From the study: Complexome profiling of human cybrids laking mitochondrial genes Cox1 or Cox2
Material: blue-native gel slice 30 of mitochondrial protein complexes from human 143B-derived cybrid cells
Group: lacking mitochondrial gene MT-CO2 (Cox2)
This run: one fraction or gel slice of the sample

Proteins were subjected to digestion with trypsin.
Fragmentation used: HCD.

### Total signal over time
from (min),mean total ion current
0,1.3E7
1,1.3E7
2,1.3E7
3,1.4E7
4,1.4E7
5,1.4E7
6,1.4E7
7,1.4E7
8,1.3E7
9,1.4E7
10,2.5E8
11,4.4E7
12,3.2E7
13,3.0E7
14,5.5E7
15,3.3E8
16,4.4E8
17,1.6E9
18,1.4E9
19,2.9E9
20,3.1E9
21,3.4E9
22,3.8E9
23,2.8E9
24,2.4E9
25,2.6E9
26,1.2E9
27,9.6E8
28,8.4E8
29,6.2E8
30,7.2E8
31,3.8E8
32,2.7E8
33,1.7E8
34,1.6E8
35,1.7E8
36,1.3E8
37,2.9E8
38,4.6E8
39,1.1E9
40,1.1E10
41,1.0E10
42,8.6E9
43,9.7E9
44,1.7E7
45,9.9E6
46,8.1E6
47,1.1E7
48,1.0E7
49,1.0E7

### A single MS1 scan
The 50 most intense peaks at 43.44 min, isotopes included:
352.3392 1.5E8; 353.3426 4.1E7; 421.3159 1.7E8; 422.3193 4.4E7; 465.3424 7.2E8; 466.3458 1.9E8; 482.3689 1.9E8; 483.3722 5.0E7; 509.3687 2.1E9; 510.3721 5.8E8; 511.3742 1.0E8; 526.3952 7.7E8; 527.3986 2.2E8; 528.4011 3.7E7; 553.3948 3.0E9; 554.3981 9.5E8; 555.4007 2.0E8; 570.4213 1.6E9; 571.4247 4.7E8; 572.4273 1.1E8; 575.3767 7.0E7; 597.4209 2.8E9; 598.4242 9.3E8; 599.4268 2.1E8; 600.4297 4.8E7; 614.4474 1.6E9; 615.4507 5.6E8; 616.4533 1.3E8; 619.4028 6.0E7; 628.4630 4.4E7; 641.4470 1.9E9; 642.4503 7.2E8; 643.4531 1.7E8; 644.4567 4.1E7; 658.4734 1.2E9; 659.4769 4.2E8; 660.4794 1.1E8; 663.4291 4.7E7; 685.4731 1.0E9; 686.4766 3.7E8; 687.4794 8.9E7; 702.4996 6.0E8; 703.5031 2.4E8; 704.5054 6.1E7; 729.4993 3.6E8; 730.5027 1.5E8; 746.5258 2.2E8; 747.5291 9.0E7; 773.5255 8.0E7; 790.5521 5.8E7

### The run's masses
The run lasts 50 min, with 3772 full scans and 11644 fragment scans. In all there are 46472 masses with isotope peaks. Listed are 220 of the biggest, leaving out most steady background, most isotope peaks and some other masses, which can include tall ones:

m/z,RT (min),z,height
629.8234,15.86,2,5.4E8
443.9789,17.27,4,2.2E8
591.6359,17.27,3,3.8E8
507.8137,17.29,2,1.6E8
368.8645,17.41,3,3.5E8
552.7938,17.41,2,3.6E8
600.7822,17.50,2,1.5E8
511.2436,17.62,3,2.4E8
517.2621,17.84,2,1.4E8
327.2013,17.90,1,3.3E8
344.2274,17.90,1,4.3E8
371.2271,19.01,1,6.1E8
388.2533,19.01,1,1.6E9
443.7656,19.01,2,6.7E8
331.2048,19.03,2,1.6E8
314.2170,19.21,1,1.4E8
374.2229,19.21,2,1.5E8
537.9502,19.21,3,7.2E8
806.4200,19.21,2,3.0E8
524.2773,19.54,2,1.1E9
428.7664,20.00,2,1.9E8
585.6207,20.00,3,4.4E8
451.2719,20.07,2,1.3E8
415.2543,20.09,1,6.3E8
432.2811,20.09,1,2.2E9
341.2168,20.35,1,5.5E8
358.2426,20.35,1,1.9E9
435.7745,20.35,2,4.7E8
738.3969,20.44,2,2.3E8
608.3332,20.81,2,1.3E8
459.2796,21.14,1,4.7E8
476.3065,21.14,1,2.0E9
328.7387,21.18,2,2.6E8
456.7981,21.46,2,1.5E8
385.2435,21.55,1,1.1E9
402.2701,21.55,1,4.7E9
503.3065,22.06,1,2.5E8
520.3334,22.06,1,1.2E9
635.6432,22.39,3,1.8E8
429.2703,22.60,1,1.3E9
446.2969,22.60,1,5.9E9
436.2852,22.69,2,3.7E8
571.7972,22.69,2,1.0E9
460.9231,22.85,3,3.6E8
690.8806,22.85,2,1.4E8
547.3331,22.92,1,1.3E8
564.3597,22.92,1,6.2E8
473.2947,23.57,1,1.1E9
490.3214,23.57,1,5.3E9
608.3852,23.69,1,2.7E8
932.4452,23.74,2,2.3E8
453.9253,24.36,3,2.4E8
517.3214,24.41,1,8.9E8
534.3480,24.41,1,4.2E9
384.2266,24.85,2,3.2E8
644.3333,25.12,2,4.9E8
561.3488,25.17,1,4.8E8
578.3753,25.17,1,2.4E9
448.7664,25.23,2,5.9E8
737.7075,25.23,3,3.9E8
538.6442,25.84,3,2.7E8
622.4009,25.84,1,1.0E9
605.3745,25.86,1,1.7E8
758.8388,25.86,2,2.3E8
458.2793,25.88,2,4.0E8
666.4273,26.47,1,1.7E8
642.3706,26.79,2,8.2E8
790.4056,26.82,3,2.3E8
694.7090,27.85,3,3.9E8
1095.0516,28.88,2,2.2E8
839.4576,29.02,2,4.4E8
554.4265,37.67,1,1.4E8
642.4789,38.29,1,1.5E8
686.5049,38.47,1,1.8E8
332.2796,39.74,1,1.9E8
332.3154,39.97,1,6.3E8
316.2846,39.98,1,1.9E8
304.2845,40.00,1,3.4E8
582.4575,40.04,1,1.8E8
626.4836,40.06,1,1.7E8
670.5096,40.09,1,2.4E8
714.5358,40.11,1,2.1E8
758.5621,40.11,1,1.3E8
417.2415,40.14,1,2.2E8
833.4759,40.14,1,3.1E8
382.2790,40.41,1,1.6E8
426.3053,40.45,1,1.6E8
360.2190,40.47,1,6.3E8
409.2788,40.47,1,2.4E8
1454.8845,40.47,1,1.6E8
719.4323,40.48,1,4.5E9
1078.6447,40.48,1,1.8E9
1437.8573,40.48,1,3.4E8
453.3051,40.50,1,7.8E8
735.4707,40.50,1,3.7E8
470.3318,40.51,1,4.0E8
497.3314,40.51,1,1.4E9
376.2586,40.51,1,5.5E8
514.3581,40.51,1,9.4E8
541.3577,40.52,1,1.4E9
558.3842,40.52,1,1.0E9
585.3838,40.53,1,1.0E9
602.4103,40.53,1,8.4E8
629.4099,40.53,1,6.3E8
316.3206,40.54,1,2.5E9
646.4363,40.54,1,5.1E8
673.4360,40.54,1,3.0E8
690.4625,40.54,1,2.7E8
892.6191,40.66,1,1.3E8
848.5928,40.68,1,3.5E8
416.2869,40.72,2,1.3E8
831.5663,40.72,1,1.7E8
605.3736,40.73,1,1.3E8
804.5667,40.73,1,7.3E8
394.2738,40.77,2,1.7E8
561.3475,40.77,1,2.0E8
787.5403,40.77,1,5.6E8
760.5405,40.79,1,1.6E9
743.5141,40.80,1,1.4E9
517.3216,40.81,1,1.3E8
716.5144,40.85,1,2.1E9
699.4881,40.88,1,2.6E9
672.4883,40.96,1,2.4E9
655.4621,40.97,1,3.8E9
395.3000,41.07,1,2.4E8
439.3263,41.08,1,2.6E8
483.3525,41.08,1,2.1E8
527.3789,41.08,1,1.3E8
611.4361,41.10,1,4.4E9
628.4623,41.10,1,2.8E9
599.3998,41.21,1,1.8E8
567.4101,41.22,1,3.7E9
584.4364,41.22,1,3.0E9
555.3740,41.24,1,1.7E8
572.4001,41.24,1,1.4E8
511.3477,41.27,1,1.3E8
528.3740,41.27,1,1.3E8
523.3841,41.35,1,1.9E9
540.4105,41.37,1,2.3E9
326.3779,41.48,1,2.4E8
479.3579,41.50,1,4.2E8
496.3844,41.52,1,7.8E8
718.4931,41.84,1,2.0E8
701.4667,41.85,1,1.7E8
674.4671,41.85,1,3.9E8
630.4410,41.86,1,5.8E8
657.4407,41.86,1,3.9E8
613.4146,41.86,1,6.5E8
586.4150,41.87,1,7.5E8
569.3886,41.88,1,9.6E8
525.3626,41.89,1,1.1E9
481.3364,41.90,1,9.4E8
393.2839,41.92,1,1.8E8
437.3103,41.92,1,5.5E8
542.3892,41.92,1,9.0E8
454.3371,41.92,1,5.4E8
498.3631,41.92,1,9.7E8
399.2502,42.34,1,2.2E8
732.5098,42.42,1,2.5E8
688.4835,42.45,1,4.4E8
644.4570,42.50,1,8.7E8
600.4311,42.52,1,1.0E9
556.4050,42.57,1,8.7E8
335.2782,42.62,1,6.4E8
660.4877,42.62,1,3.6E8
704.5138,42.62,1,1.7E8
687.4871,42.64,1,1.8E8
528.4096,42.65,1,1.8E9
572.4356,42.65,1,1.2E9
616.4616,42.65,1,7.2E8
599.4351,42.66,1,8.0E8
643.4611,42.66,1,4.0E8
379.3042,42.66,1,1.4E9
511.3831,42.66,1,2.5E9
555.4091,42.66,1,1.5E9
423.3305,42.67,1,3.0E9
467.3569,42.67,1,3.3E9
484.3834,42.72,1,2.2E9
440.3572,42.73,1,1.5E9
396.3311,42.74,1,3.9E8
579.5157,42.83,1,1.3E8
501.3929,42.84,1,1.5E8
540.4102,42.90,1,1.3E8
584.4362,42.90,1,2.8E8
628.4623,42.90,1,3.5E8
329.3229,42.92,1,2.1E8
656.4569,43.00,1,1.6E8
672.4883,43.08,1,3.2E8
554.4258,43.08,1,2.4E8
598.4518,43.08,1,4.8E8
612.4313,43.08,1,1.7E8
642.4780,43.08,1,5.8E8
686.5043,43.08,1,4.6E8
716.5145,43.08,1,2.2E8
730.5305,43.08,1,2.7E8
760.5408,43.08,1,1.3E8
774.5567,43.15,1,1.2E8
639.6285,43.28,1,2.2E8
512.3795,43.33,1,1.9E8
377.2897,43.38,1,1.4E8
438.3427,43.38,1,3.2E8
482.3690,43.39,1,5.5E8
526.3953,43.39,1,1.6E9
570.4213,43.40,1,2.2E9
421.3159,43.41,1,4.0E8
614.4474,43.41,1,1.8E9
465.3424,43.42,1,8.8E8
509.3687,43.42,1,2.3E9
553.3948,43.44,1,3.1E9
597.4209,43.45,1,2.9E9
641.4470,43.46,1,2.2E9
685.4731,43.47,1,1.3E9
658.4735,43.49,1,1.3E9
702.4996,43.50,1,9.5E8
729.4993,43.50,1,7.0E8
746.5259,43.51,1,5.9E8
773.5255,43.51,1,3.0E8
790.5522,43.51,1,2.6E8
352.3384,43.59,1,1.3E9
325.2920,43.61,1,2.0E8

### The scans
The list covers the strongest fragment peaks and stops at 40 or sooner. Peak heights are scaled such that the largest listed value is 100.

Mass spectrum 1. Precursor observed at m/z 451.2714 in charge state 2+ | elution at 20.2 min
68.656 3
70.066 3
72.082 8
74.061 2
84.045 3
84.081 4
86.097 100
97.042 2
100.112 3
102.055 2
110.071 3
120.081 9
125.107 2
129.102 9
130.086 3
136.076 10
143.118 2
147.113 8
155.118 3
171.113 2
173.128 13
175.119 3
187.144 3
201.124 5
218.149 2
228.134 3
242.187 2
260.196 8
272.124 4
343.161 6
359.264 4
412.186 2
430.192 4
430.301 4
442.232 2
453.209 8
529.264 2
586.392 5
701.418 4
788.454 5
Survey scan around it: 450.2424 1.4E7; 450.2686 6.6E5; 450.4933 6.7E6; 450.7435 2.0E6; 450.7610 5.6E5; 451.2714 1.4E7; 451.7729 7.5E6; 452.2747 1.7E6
Fragment assignments:
y1	147.113
y2	260.196
y3	359.264
y4	430.301
y6	586.392
y7	701.418
y8	788.454
b2	201.124
y1-H2O	129.102
y1-NH3	130.086
y2-H2O	242.187
a2	173.128
int(VA-CO)	143.118
int(VA)	171.113
int(GVA)	228.134
int(DGV)	272.124
int(DGVA)	343.161
immonium V	72.082
immonium K-NH3	84.081
immonium L/I	86.097
Possible sequences:
- LSDGVAVLK (prob. 99%)
From: 60 kDa heat shock protein, mitochondrial (HSPD1, P10809)

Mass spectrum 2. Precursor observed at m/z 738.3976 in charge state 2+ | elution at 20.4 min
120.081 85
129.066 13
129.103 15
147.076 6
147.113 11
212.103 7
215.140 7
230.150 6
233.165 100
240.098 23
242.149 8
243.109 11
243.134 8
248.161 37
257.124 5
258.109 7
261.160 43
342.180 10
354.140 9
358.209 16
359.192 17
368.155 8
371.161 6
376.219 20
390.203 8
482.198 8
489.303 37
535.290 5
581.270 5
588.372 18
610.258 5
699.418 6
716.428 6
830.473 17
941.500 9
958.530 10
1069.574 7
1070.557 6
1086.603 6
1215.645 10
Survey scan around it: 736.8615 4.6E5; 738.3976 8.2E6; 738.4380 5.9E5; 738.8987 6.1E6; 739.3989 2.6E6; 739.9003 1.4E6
Fragment assignments:
y1	147.113
y2	248.161
y3	376.219
y4	489.303
y5	588.372
y6	716.428
y7	830.473
y8	958.530
b2	261.160
b3	390.203
y1-H2O	129.103
y2-H2O	230.150
y3-H2O	358.209
y3-NH3	359.192
y8-NH3	941.500
y9-NH3²⁺	535.290
a2	233.165
int(LE-CO)	215.140
int(EQ-H2O)	240.098
int(LQ)	242.149
int(QN)	243.109
int(LE)	243.134
int(QQ)	257.124
int(EQ)	258.109
int(NQV)	342.180
immonium F	120.081
Possible sequences:
- FLEQQNQVLQTK (prob. 99%)
From: Keratin, type II cytoskeletal 1 (KRT1, P04264) (or a close relative), a common contaminant

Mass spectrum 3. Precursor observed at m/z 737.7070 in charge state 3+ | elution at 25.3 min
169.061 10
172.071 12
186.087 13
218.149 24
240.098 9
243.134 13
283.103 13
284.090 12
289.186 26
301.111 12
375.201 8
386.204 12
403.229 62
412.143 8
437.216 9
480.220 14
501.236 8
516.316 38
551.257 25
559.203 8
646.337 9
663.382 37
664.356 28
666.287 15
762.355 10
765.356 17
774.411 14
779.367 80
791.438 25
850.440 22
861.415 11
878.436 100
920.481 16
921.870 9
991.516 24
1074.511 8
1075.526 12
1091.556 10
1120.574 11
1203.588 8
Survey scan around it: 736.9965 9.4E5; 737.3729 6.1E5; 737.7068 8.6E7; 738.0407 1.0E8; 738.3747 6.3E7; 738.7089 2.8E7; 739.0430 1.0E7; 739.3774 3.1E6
Fragment assignments:
y2	218.149
y3	289.186
y4	403.229
y5	516.316
y6	663.382
y7	791.438
y8	920.481
y10	1091.556
b4	437.216
b5	551.257
b7	779.367
b8	878.436
b9	991.516
b10	1120.574
y4-NH3	386.204
y7-NH3	774.411
y10-NH3	1074.511
b6-H2O	646.337
b8-NH3	861.415
a8	850.440
int(GN)	172.071
int(NA)	186.087
int(LE)	243.134
int(EGN-H2O)	283.103
int(EGN)	301.111
int(FIN)	375.201
int(HNID)	480.220
Possible sequences:
- LGEHNIDVLEGNEQFINAAK (prob. 99%)
From: Trypsin (P00761, Sus scrofa), a common contaminant

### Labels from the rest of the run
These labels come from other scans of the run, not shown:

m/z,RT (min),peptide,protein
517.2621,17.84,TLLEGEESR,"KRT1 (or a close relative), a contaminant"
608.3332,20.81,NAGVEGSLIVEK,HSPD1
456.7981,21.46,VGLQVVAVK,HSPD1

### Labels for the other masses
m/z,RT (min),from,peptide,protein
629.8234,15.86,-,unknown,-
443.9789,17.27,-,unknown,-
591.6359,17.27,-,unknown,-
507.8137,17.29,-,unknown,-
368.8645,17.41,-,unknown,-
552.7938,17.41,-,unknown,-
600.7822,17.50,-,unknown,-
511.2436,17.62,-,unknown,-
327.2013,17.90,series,"likely a PEG-type polymer or detergent, in a series with steps of C2H4O",-
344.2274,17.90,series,"likely a PEG-type polymer or detergent, in a series with steps of C2H4O",-
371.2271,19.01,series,"likely a PEG-type polymer or detergent, in a series with steps of C2H4O",-
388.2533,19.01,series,"likely a PEG-type polymer or detergent, in a series with steps of C2H4O",-
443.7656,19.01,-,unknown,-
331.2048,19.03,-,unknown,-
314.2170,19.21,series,"likely a PEG-type polymer or detergent, in a series with steps of C2H4O",-
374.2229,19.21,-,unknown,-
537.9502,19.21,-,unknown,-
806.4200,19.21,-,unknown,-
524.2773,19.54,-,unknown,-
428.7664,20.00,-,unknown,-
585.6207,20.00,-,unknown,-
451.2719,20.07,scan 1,LSDGVAVLK,HSPD1
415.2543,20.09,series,"likely a PEG-type polymer or detergent, in a series with steps of C2H4O",-
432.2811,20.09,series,"likely a PEG-type polymer or detergent, in a series with steps of C2H4O",-
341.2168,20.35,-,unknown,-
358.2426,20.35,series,"likely a PEG-type polymer or detergent, in a series with steps of C2H4O",-
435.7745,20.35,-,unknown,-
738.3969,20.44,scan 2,FLEQQNQVLQTK,"KRT1 (or a close relative), a contaminant"
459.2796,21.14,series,"likely a PEG-type polymer or detergent, in a series with steps of C2H4O",-
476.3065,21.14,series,"likely a PEG-type polymer or detergent, in a series with steps of C2H4O",-
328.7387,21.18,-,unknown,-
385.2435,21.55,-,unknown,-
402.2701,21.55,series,"likely a PEG-type polymer or detergent, in a series with steps of C2H4O",-
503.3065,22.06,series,"likely a PEG-type polymer or detergent, in a series with steps of C2H4O",-
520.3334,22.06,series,"likely a PEG-type polymer or detergent, in a series with steps of C2H4O",-
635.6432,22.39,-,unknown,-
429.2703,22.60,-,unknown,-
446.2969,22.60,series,"likely a PEG-type polymer or detergent, in a series with steps of C2H4O",-
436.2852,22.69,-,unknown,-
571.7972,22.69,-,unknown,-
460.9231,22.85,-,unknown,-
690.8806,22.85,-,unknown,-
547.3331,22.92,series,"likely a PEG-type polymer or detergent, in a series with steps of C2H4O",-
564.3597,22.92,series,"likely a PEG-type polymer or detergent, in a series with steps of C2H4O",-
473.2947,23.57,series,"likely a PEG-type polymer or detergent, in a series with steps of C2H4O",-
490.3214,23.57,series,"likely a PEG-type polymer or detergent, in a series with steps of C2H4O",-
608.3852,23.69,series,"likely a PEG-type polymer or detergent, in a series with steps of C2H4O",-
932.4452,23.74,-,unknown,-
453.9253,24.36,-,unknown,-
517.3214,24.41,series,"likely a PEG-type polymer or detergent, in a series with steps of C2H4O",-
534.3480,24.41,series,"likely a PEG-type polymer or detergent, in a series with steps of C2H4O",-
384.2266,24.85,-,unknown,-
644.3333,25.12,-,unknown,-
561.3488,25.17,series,"likely a PEG-type polymer or detergent, in a series with steps of C2H4O",-
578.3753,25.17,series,"likely a PEG-type polymer or detergent, in a series with steps of C2H4O",-
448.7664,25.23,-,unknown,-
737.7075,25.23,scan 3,LGEHNIDVLEGNEQFINAAK,"Trypsin (P00761) of Sus scrofa, a contaminant"
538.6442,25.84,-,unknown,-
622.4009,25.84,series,"likely a PEG-type polymer or detergent, in a series with steps of C2H4O",-
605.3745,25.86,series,"likely a PEG-type polymer or detergent, in a series with steps of C2H4O",-
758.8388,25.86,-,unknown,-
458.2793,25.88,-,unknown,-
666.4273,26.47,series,"likely a PEG-type polymer or detergent, in a series with steps of C2H4O",-
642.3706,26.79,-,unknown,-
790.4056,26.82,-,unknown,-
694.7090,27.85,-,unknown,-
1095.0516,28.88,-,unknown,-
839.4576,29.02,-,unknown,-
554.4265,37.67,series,"likely a PEG-type polymer or detergent, in a series with steps of C2H4O",-
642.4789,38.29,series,"likely a PEG-type polymer or detergent, in a series with steps of C2H4O",-
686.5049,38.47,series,"likely a PEG-type polymer or detergent, in a series with steps of C2H4O",-
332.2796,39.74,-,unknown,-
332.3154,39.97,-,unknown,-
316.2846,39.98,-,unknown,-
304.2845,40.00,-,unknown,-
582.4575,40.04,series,"likely a PEG-type polymer or detergent, in a series with steps of C2H4O",-
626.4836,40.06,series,"likely a PEG-type polymer or detergent, in a series with steps of C2H4O",-
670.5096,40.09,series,"likely a PEG-type polymer or detergent, in a series with steps of C2H4O",-
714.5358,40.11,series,"likely a PEG-type polymer or detergent, in a series with steps of C2H4O",-
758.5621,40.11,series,"likely a PEG-type polymer or detergent, in a series with steps of C2H4O",-
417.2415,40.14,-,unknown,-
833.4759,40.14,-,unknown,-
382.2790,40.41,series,"likely a PEG-type polymer or detergent, in a series with steps of C2H4O",-
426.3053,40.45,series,"likely a PEG-type polymer or detergent, in a series with steps of C2H4O",-
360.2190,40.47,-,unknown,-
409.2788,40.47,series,"likely a PEG-type polymer or detergent, in a series with steps of C2H4O",-
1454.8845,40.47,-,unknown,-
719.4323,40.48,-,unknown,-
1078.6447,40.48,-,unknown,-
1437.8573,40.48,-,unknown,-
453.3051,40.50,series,"likely a PEG-type polymer or detergent, in a series with steps of C2H4O",-
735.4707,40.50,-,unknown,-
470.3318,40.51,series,"likely a PEG-type polymer or detergent, in a series with steps of C2H4O",-
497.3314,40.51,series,"likely a PEG-type polymer or detergent, in a series with steps of C2H4O",-
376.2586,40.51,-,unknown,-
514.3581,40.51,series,"likely a PEG-type polymer or detergent, in a series with steps of C2H4O",-
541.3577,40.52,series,"likely a PEG-type polymer or detergent, in a series with steps of C2H4O",-
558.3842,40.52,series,"likely a PEG-type polymer or detergent, in a series with steps of C2H4O",-
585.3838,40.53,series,"likely a PEG-type polymer or detergent, in a series with steps of C2H4O",-
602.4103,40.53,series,"likely a PEG-type polymer or detergent, in a series with steps of C2H4O",-
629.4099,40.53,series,"likely a PEG-type polymer or detergent, in a series with steps of C2H4O",-
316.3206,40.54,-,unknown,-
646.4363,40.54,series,"likely a PEG-type polymer or detergent, in a series with steps of C2H4O",-
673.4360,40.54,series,"likely a PEG-type polymer or detergent, in a series with steps of C2H4O",-
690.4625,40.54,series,"likely a PEG-type polymer or detergent, in a series with steps of C2H4O",-
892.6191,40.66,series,"likely a PEG-type polymer or detergent, in a series with steps of C2H4O",-
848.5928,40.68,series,"likely a PEG-type polymer or detergent, in a series with steps of C2H4O",-
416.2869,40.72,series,"likely a PEG-type polymer or detergent, in a series with steps of C2H4O",-
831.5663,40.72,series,"likely a PEG-type polymer or detergent, in a series with steps of C2H4O",-
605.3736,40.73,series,"likely a PEG-type polymer or detergent, in a series with steps of C2H4O",-
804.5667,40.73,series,"likely a PEG-type polymer or detergent, in a series with steps of C2H4O",-
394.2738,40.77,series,"likely a PEG-type polymer or detergent, in a series with steps of C2H4O",-
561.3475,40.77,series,"likely a PEG-type polymer or detergent, in a series with steps of C2H4O",-
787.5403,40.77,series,"likely a PEG-type polymer or detergent, in a series with steps of C2H4O",-
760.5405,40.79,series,"likely a PEG-type polymer or detergent, in a series with steps of C2H4O",-
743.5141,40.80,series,"likely a PEG-type polymer or detergent, in a series with steps of C2H4O",-
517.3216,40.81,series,"likely a PEG-type polymer or detergent, in a series with steps of C2H4O",-
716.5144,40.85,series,"likely a PEG-type polymer or detergent, in a series with steps of C2H4O",-
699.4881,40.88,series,"likely a PEG-type polymer or detergent, in a series with steps of C2H4O",-
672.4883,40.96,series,"likely a PEG-type polymer or detergent, in a series with steps of C2H4O",-
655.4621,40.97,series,"likely a PEG-type polymer or detergent, in a series with steps of C2H4O",-
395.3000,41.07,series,"likely a PEG-type polymer or detergent, in a series with steps of C2H4O",-
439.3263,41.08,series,"likely a PEG-type polymer or detergent, in a series with steps of C2H4O",-
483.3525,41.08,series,"likely a PEG-type polymer or detergent, in a series with steps of C2H4O",-
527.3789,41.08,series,"likely a PEG-type polymer or detergent, in a series with steps of C2H4O",-
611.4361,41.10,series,"likely a PEG-type polymer or detergent, in a series with steps of C2H4O",-
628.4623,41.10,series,"likely a PEG-type polymer or detergent, in a series with steps of C2H4O",-
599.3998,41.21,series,"likely a PEG-type polymer or detergent, in a series with steps of C2H4O",-
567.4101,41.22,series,"likely a PEG-type polymer or detergent, in a series with steps of C2H4O",-
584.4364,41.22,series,"likely a PEG-type polymer or detergent, in a series with steps of C2H4O",-
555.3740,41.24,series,"likely a PEG-type polymer or detergent, in a series with steps of C2H4O",-
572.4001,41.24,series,"likely a PEG-type polymer or detergent, in a series with steps of C2H4O",-
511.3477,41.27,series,"likely a PEG-type polymer or detergent, in a series with steps of C2H4O",-
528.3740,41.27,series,"likely a PEG-type polymer or detergent, in a series with steps of C2H4O",-
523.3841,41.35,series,"likely a PEG-type polymer or detergent, in a series with steps of C2H4O",-
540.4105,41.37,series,"likely a PEG-type polymer or detergent, in a series with steps of C2H4O",-
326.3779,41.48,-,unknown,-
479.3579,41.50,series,"likely a PEG-type polymer or detergent, in a series with steps of C2H4O",-
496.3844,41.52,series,"likely a PEG-type polymer or detergent, in a series with steps of C2H4O",-
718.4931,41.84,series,"likely a PEG-type polymer or detergent, in a series with steps of C2H4O",-
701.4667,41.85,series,"likely a PEG-type polymer or detergent, in a series with steps of C2H4O",-
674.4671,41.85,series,"likely a PEG-type polymer or detergent, in a series with steps of C2H4O",-
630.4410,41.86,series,"likely a PEG-type polymer or detergent, in a series with steps of C2H4O",-
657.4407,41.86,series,"likely a PEG-type polymer or detergent, in a series with steps of C2H4O",-
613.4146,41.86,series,"likely a PEG-type polymer or detergent, in a series with steps of C2H4O",-
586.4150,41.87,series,"likely a PEG-type polymer or detergent, in a series with steps of C2H4O",-
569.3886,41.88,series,"likely a PEG-type polymer or detergent, in a series with steps of C2H4O",-
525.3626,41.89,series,"likely a PEG-type polymer or detergent, in a series with steps of C2H4O",-
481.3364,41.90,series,"likely a PEG-type polymer or detergent, in a series with steps of C2H4O",-
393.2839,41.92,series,"likely a PEG-type polymer or detergent, in a series with steps of C2H4O",-
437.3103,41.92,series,"likely a PEG-type polymer or detergent, in a series with steps of C2H4O",-
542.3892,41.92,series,"likely a PEG-type polymer or detergent, in a series with steps of C2H4O",-
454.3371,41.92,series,"likely a PEG-type polymer or detergent, in a series with steps of C2H4O",-
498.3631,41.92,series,"likely a PEG-type polymer or detergent, in a series with steps of C2H4O",-
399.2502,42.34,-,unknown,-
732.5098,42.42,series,"likely a PEG-type polymer or detergent, in a series with steps of C2H4O",-
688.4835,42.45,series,"likely a PEG-type polymer or detergent, in a series with steps of C2H4O",-
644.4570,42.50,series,"likely a PEG-type polymer or detergent, in a series with steps of C2H4O",-
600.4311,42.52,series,"likely a PEG-type polymer or detergent, in a series with steps of C2H4O",-
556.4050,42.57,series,"likely a PEG-type polymer or detergent, in a series with steps of C2H4O",-
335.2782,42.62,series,"likely a PEG-type polymer or detergent, in a series with steps of C2H4O",-
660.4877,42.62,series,"likely a PEG-type polymer or detergent, in a series with steps of C2H4O",-
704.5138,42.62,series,"likely a PEG-type polymer or detergent, in a series with steps of C2H4O",-
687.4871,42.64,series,"likely a PEG-type polymer or detergent, in a series with steps of C2H4O",-
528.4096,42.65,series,"likely a PEG-type polymer or detergent, in a series with steps of C2H4O",-
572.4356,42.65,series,"likely a PEG-type polymer or detergent, in a series with steps of C2H4O",-
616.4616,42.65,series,"likely a PEG-type polymer or detergent, in a series with steps of C2H4O",-
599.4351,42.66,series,"likely a PEG-type polymer or detergent, in a series with steps of C2H4O",-
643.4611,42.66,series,"likely a PEG-type polymer or detergent, in a series with steps of C2H4O",-
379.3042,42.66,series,"likely a PEG-type polymer or detergent, in a series with steps of C2H4O",-
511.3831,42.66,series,"likely a PEG-type polymer or detergent, in a series with steps of C2H4O",-
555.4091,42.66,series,"likely a PEG-type polymer or detergent, in a series with steps of C2H4O",-
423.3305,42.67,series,"likely a PEG-type polymer or detergent, in a series with steps of C2H4O",-
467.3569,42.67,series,"likely a PEG-type polymer or detergent, in a series with steps of C2H4O",-
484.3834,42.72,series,"likely a PEG-type polymer or detergent, in a series with steps of C2H4O",-
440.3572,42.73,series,"likely a PEG-type polymer or detergent, in a series with steps of C2H4O",-
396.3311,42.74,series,"likely a PEG-type polymer or detergent, in a series with steps of C2H4O",-
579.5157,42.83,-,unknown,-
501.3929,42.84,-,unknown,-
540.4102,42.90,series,"likely a PEG-type polymer or detergent, in a series with steps of C2H4O",-
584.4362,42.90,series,"likely a PEG-type polymer or detergent, in a series with steps of C2H4O",-
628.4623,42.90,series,"likely a PEG-type polymer or detergent, in a series with steps of C2H4O",-
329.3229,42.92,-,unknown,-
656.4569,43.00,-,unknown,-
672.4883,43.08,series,"likely a PEG-type polymer or detergent, in a series with steps of C2H4O",-
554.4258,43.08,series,"likely a PEG-type polymer or detergent, in a series with steps of C2H4O",-
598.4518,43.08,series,"likely a PEG-type polymer or detergent, in a series with steps of C2H4O",-
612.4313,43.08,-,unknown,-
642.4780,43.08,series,"likely a PEG-type polymer or detergent, in a series with steps of C2H4O",-
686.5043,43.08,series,"likely a PEG-type polymer or detergent, in a series with steps of C2H4O",-
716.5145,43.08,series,"likely a PEG-type polymer or detergent, in a series with steps of C2H4O",-
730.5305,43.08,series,"likely a PEG-type polymer or detergent, in a series with steps of C2H4O",-
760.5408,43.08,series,"likely a PEG-type polymer or detergent, in a series with steps of C2H4O",-
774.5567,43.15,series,"likely a PEG-type polymer or detergent, in a series with steps of C2H4O",-
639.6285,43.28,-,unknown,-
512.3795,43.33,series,"likely a PEG-type polymer or detergent, in a series with steps of C2H4O",-
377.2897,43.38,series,"likely a PEG-type polymer or detergent, in a series with steps of C2H4O",-
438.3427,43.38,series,"likely a PEG-type polymer or detergent, in a series with steps of C2H4O",-
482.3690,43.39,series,"likely a PEG-type polymer or detergent, in a series with steps of C2H4O",-
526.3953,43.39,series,"likely a PEG-type polymer or detergent, in a series with steps of C2H4O",-
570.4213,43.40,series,"likely a PEG-type polymer or detergent, in a series with steps of C2H4O",-
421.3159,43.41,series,"likely a PEG-type polymer or detergent, in a series with steps of C2H4O",-
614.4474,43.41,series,"likely a PEG-type polymer or detergent, in a series with steps of C2H4O",-
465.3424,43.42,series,"likely a PEG-type polymer or detergent, in a series with steps of C2H4O",-
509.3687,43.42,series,"likely a PEG-type polymer or detergent, in a series with steps of C2H4O",-
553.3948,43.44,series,"likely a PEG-type polymer or detergent, in a series with steps of C2H4O",-
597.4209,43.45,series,"likely a PEG-type polymer or detergent, in a series with steps of C2H4O",-
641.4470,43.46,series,"likely a PEG-type polymer or detergent, in a series with steps of C2H4O",-
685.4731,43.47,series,"likely a PEG-type polymer or detergent, in a series with steps of C2H4O",-
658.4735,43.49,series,"likely a PEG-type polymer or detergent, in a series with steps of C2H4O",-
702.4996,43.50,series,"likely a PEG-type polymer or detergent, in a series with steps of C2H4O",-
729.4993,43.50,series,"likely a PEG-type polymer or detergent, in a series with steps of C2H4O",-
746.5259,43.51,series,"likely a PEG-type polymer or detergent, in a series with steps of C2H4O",-
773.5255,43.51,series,"likely a PEG-type polymer or detergent, in a series with steps of C2H4O",-
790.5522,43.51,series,"likely a PEG-type polymer or detergent, in a series with steps of C2H4O",-
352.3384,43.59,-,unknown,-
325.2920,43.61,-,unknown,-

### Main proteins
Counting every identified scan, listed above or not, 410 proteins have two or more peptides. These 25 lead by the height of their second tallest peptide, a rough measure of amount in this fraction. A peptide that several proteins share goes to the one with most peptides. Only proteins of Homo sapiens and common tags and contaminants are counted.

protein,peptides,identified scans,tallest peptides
"Trypsin (P00761, Sus scrofa), a common contaminant",8,23,5.8E8 3.9E8 2.8E8
"Keratin, type II cytoskeletal 1 (KRT1, P04264), a common contaminant",34,50,2.3E8 1.4E8 1.0E8
"60 kDa heat shock protein, mitochondrial (HSPD1, P10809)",38,78,1.5E8 1.3E8 1.3E8
"Keratin, type I cytoskeletal 10 (KRT10, P13645), a common contaminant",30,52,1.2E8 1.2E8 1.1E8
"Non-selective voltage-gated ion channel VDAC2 (VDAC2, P45880)",11,17,1.2E8 9.4E7 8.9E7
"Protein ERGIC-53 (LMAN1, P49257)",23,38,2.1E8 9.0E7 7.3E7
"Neutral amino acid transporter B(0) (SLC1A5, Q15758)",15,20,9.4E7 7.6E7 3.1E7
"Dolichyl-diphosphooligosaccharide--protein glycosyltransferase subunit 1 (RPN1, P04843)",39,71,7.4E7 6.9E7 6.6E7
"Serine hydroxymethyltransferase, mitochondrial (SHMT2, P34897)",21,29,7.5E7 6.8E7 5.5E7
"Glyceraldehyde-3-phosphate dehydrogenase (GAPDH, P04406)",12,20,6.6E7 6.1E7 4.5E7
"Dolichyl-diphosphooligosaccharide--protein glycosyltransferase subunit 2 (RPN2, P04844)",29,45,7.7E7 5.9E7 4.8E7
"Dolichyl-diphosphooligosaccharide--protein glycosyltransferase subunit DAD1 (DAD1, P61803)",3,5,8.6E7 5.8E7 5.1E7
"ATP synthase F(1) complex subunit alpha, mitochondrial (ATP5F1A, P25705)",23,30,6.4E7 5.6E7 5.5E7
"Keratin, type II cytoskeletal 2 epidermal (KRT2, P35908), a common contaminant",22,30,5.6E7 5.6E7 3.4E7
"Dolichyl-diphosphooligosaccharide--protein glycosyltransferase 48 kDa subunit (DDOST, P39656)",14,23,6.0E7 5.5E7 4.7E7
"Dolichyl-diphosphooligosaccharide--protein glycosyltransferase subunit STT3A (STT3A, P46977)",15,21,6.4E7 5.1E7 4.3E7
"Bifunctional phosphoribosylaminoimidazole carboxylase/phosphoribosylaminoimidazole succinocarboxamide synthetase (PAICS, P22234)",17,23,5.2E7 4.9E7 4.8E7
"ATP synthase F(1) complex subunit beta, mitochondrial (ATP5F1B, P06576)",23,34,4.7E7 4.6E7 3.6E7
"Non-selective voltage-gated ion channel VDAC1 (VDAC1, P21796)",17,27,1.2E8 4.5E7 4.5E7
"Cytoskeleton-associated protein 4 (CKAP4, Q07065)",25,42,5.4E7 4.2E7 3.8E7
"MICOS complex subunit MIC60 (IMMT, Q16891)",30,38,4.4E7 4.1E7 3.6E7
"Filamin-C (FLNC, Q14315)",103,142,4.5E7 3.9E7 3.5E7
"Annexin A2 (ANXA2, P07355)",22,30,4.2E7 3.9E7 3.4E7
"Keratin, type I cytoskeletal 9 (KRT9, P35527), a common contaminant",19,26,6.0E7 3.8E7 2.1E7
"Calnexin (CANX, P27824)",24,38,3.9E7 3.6E7 3.6E7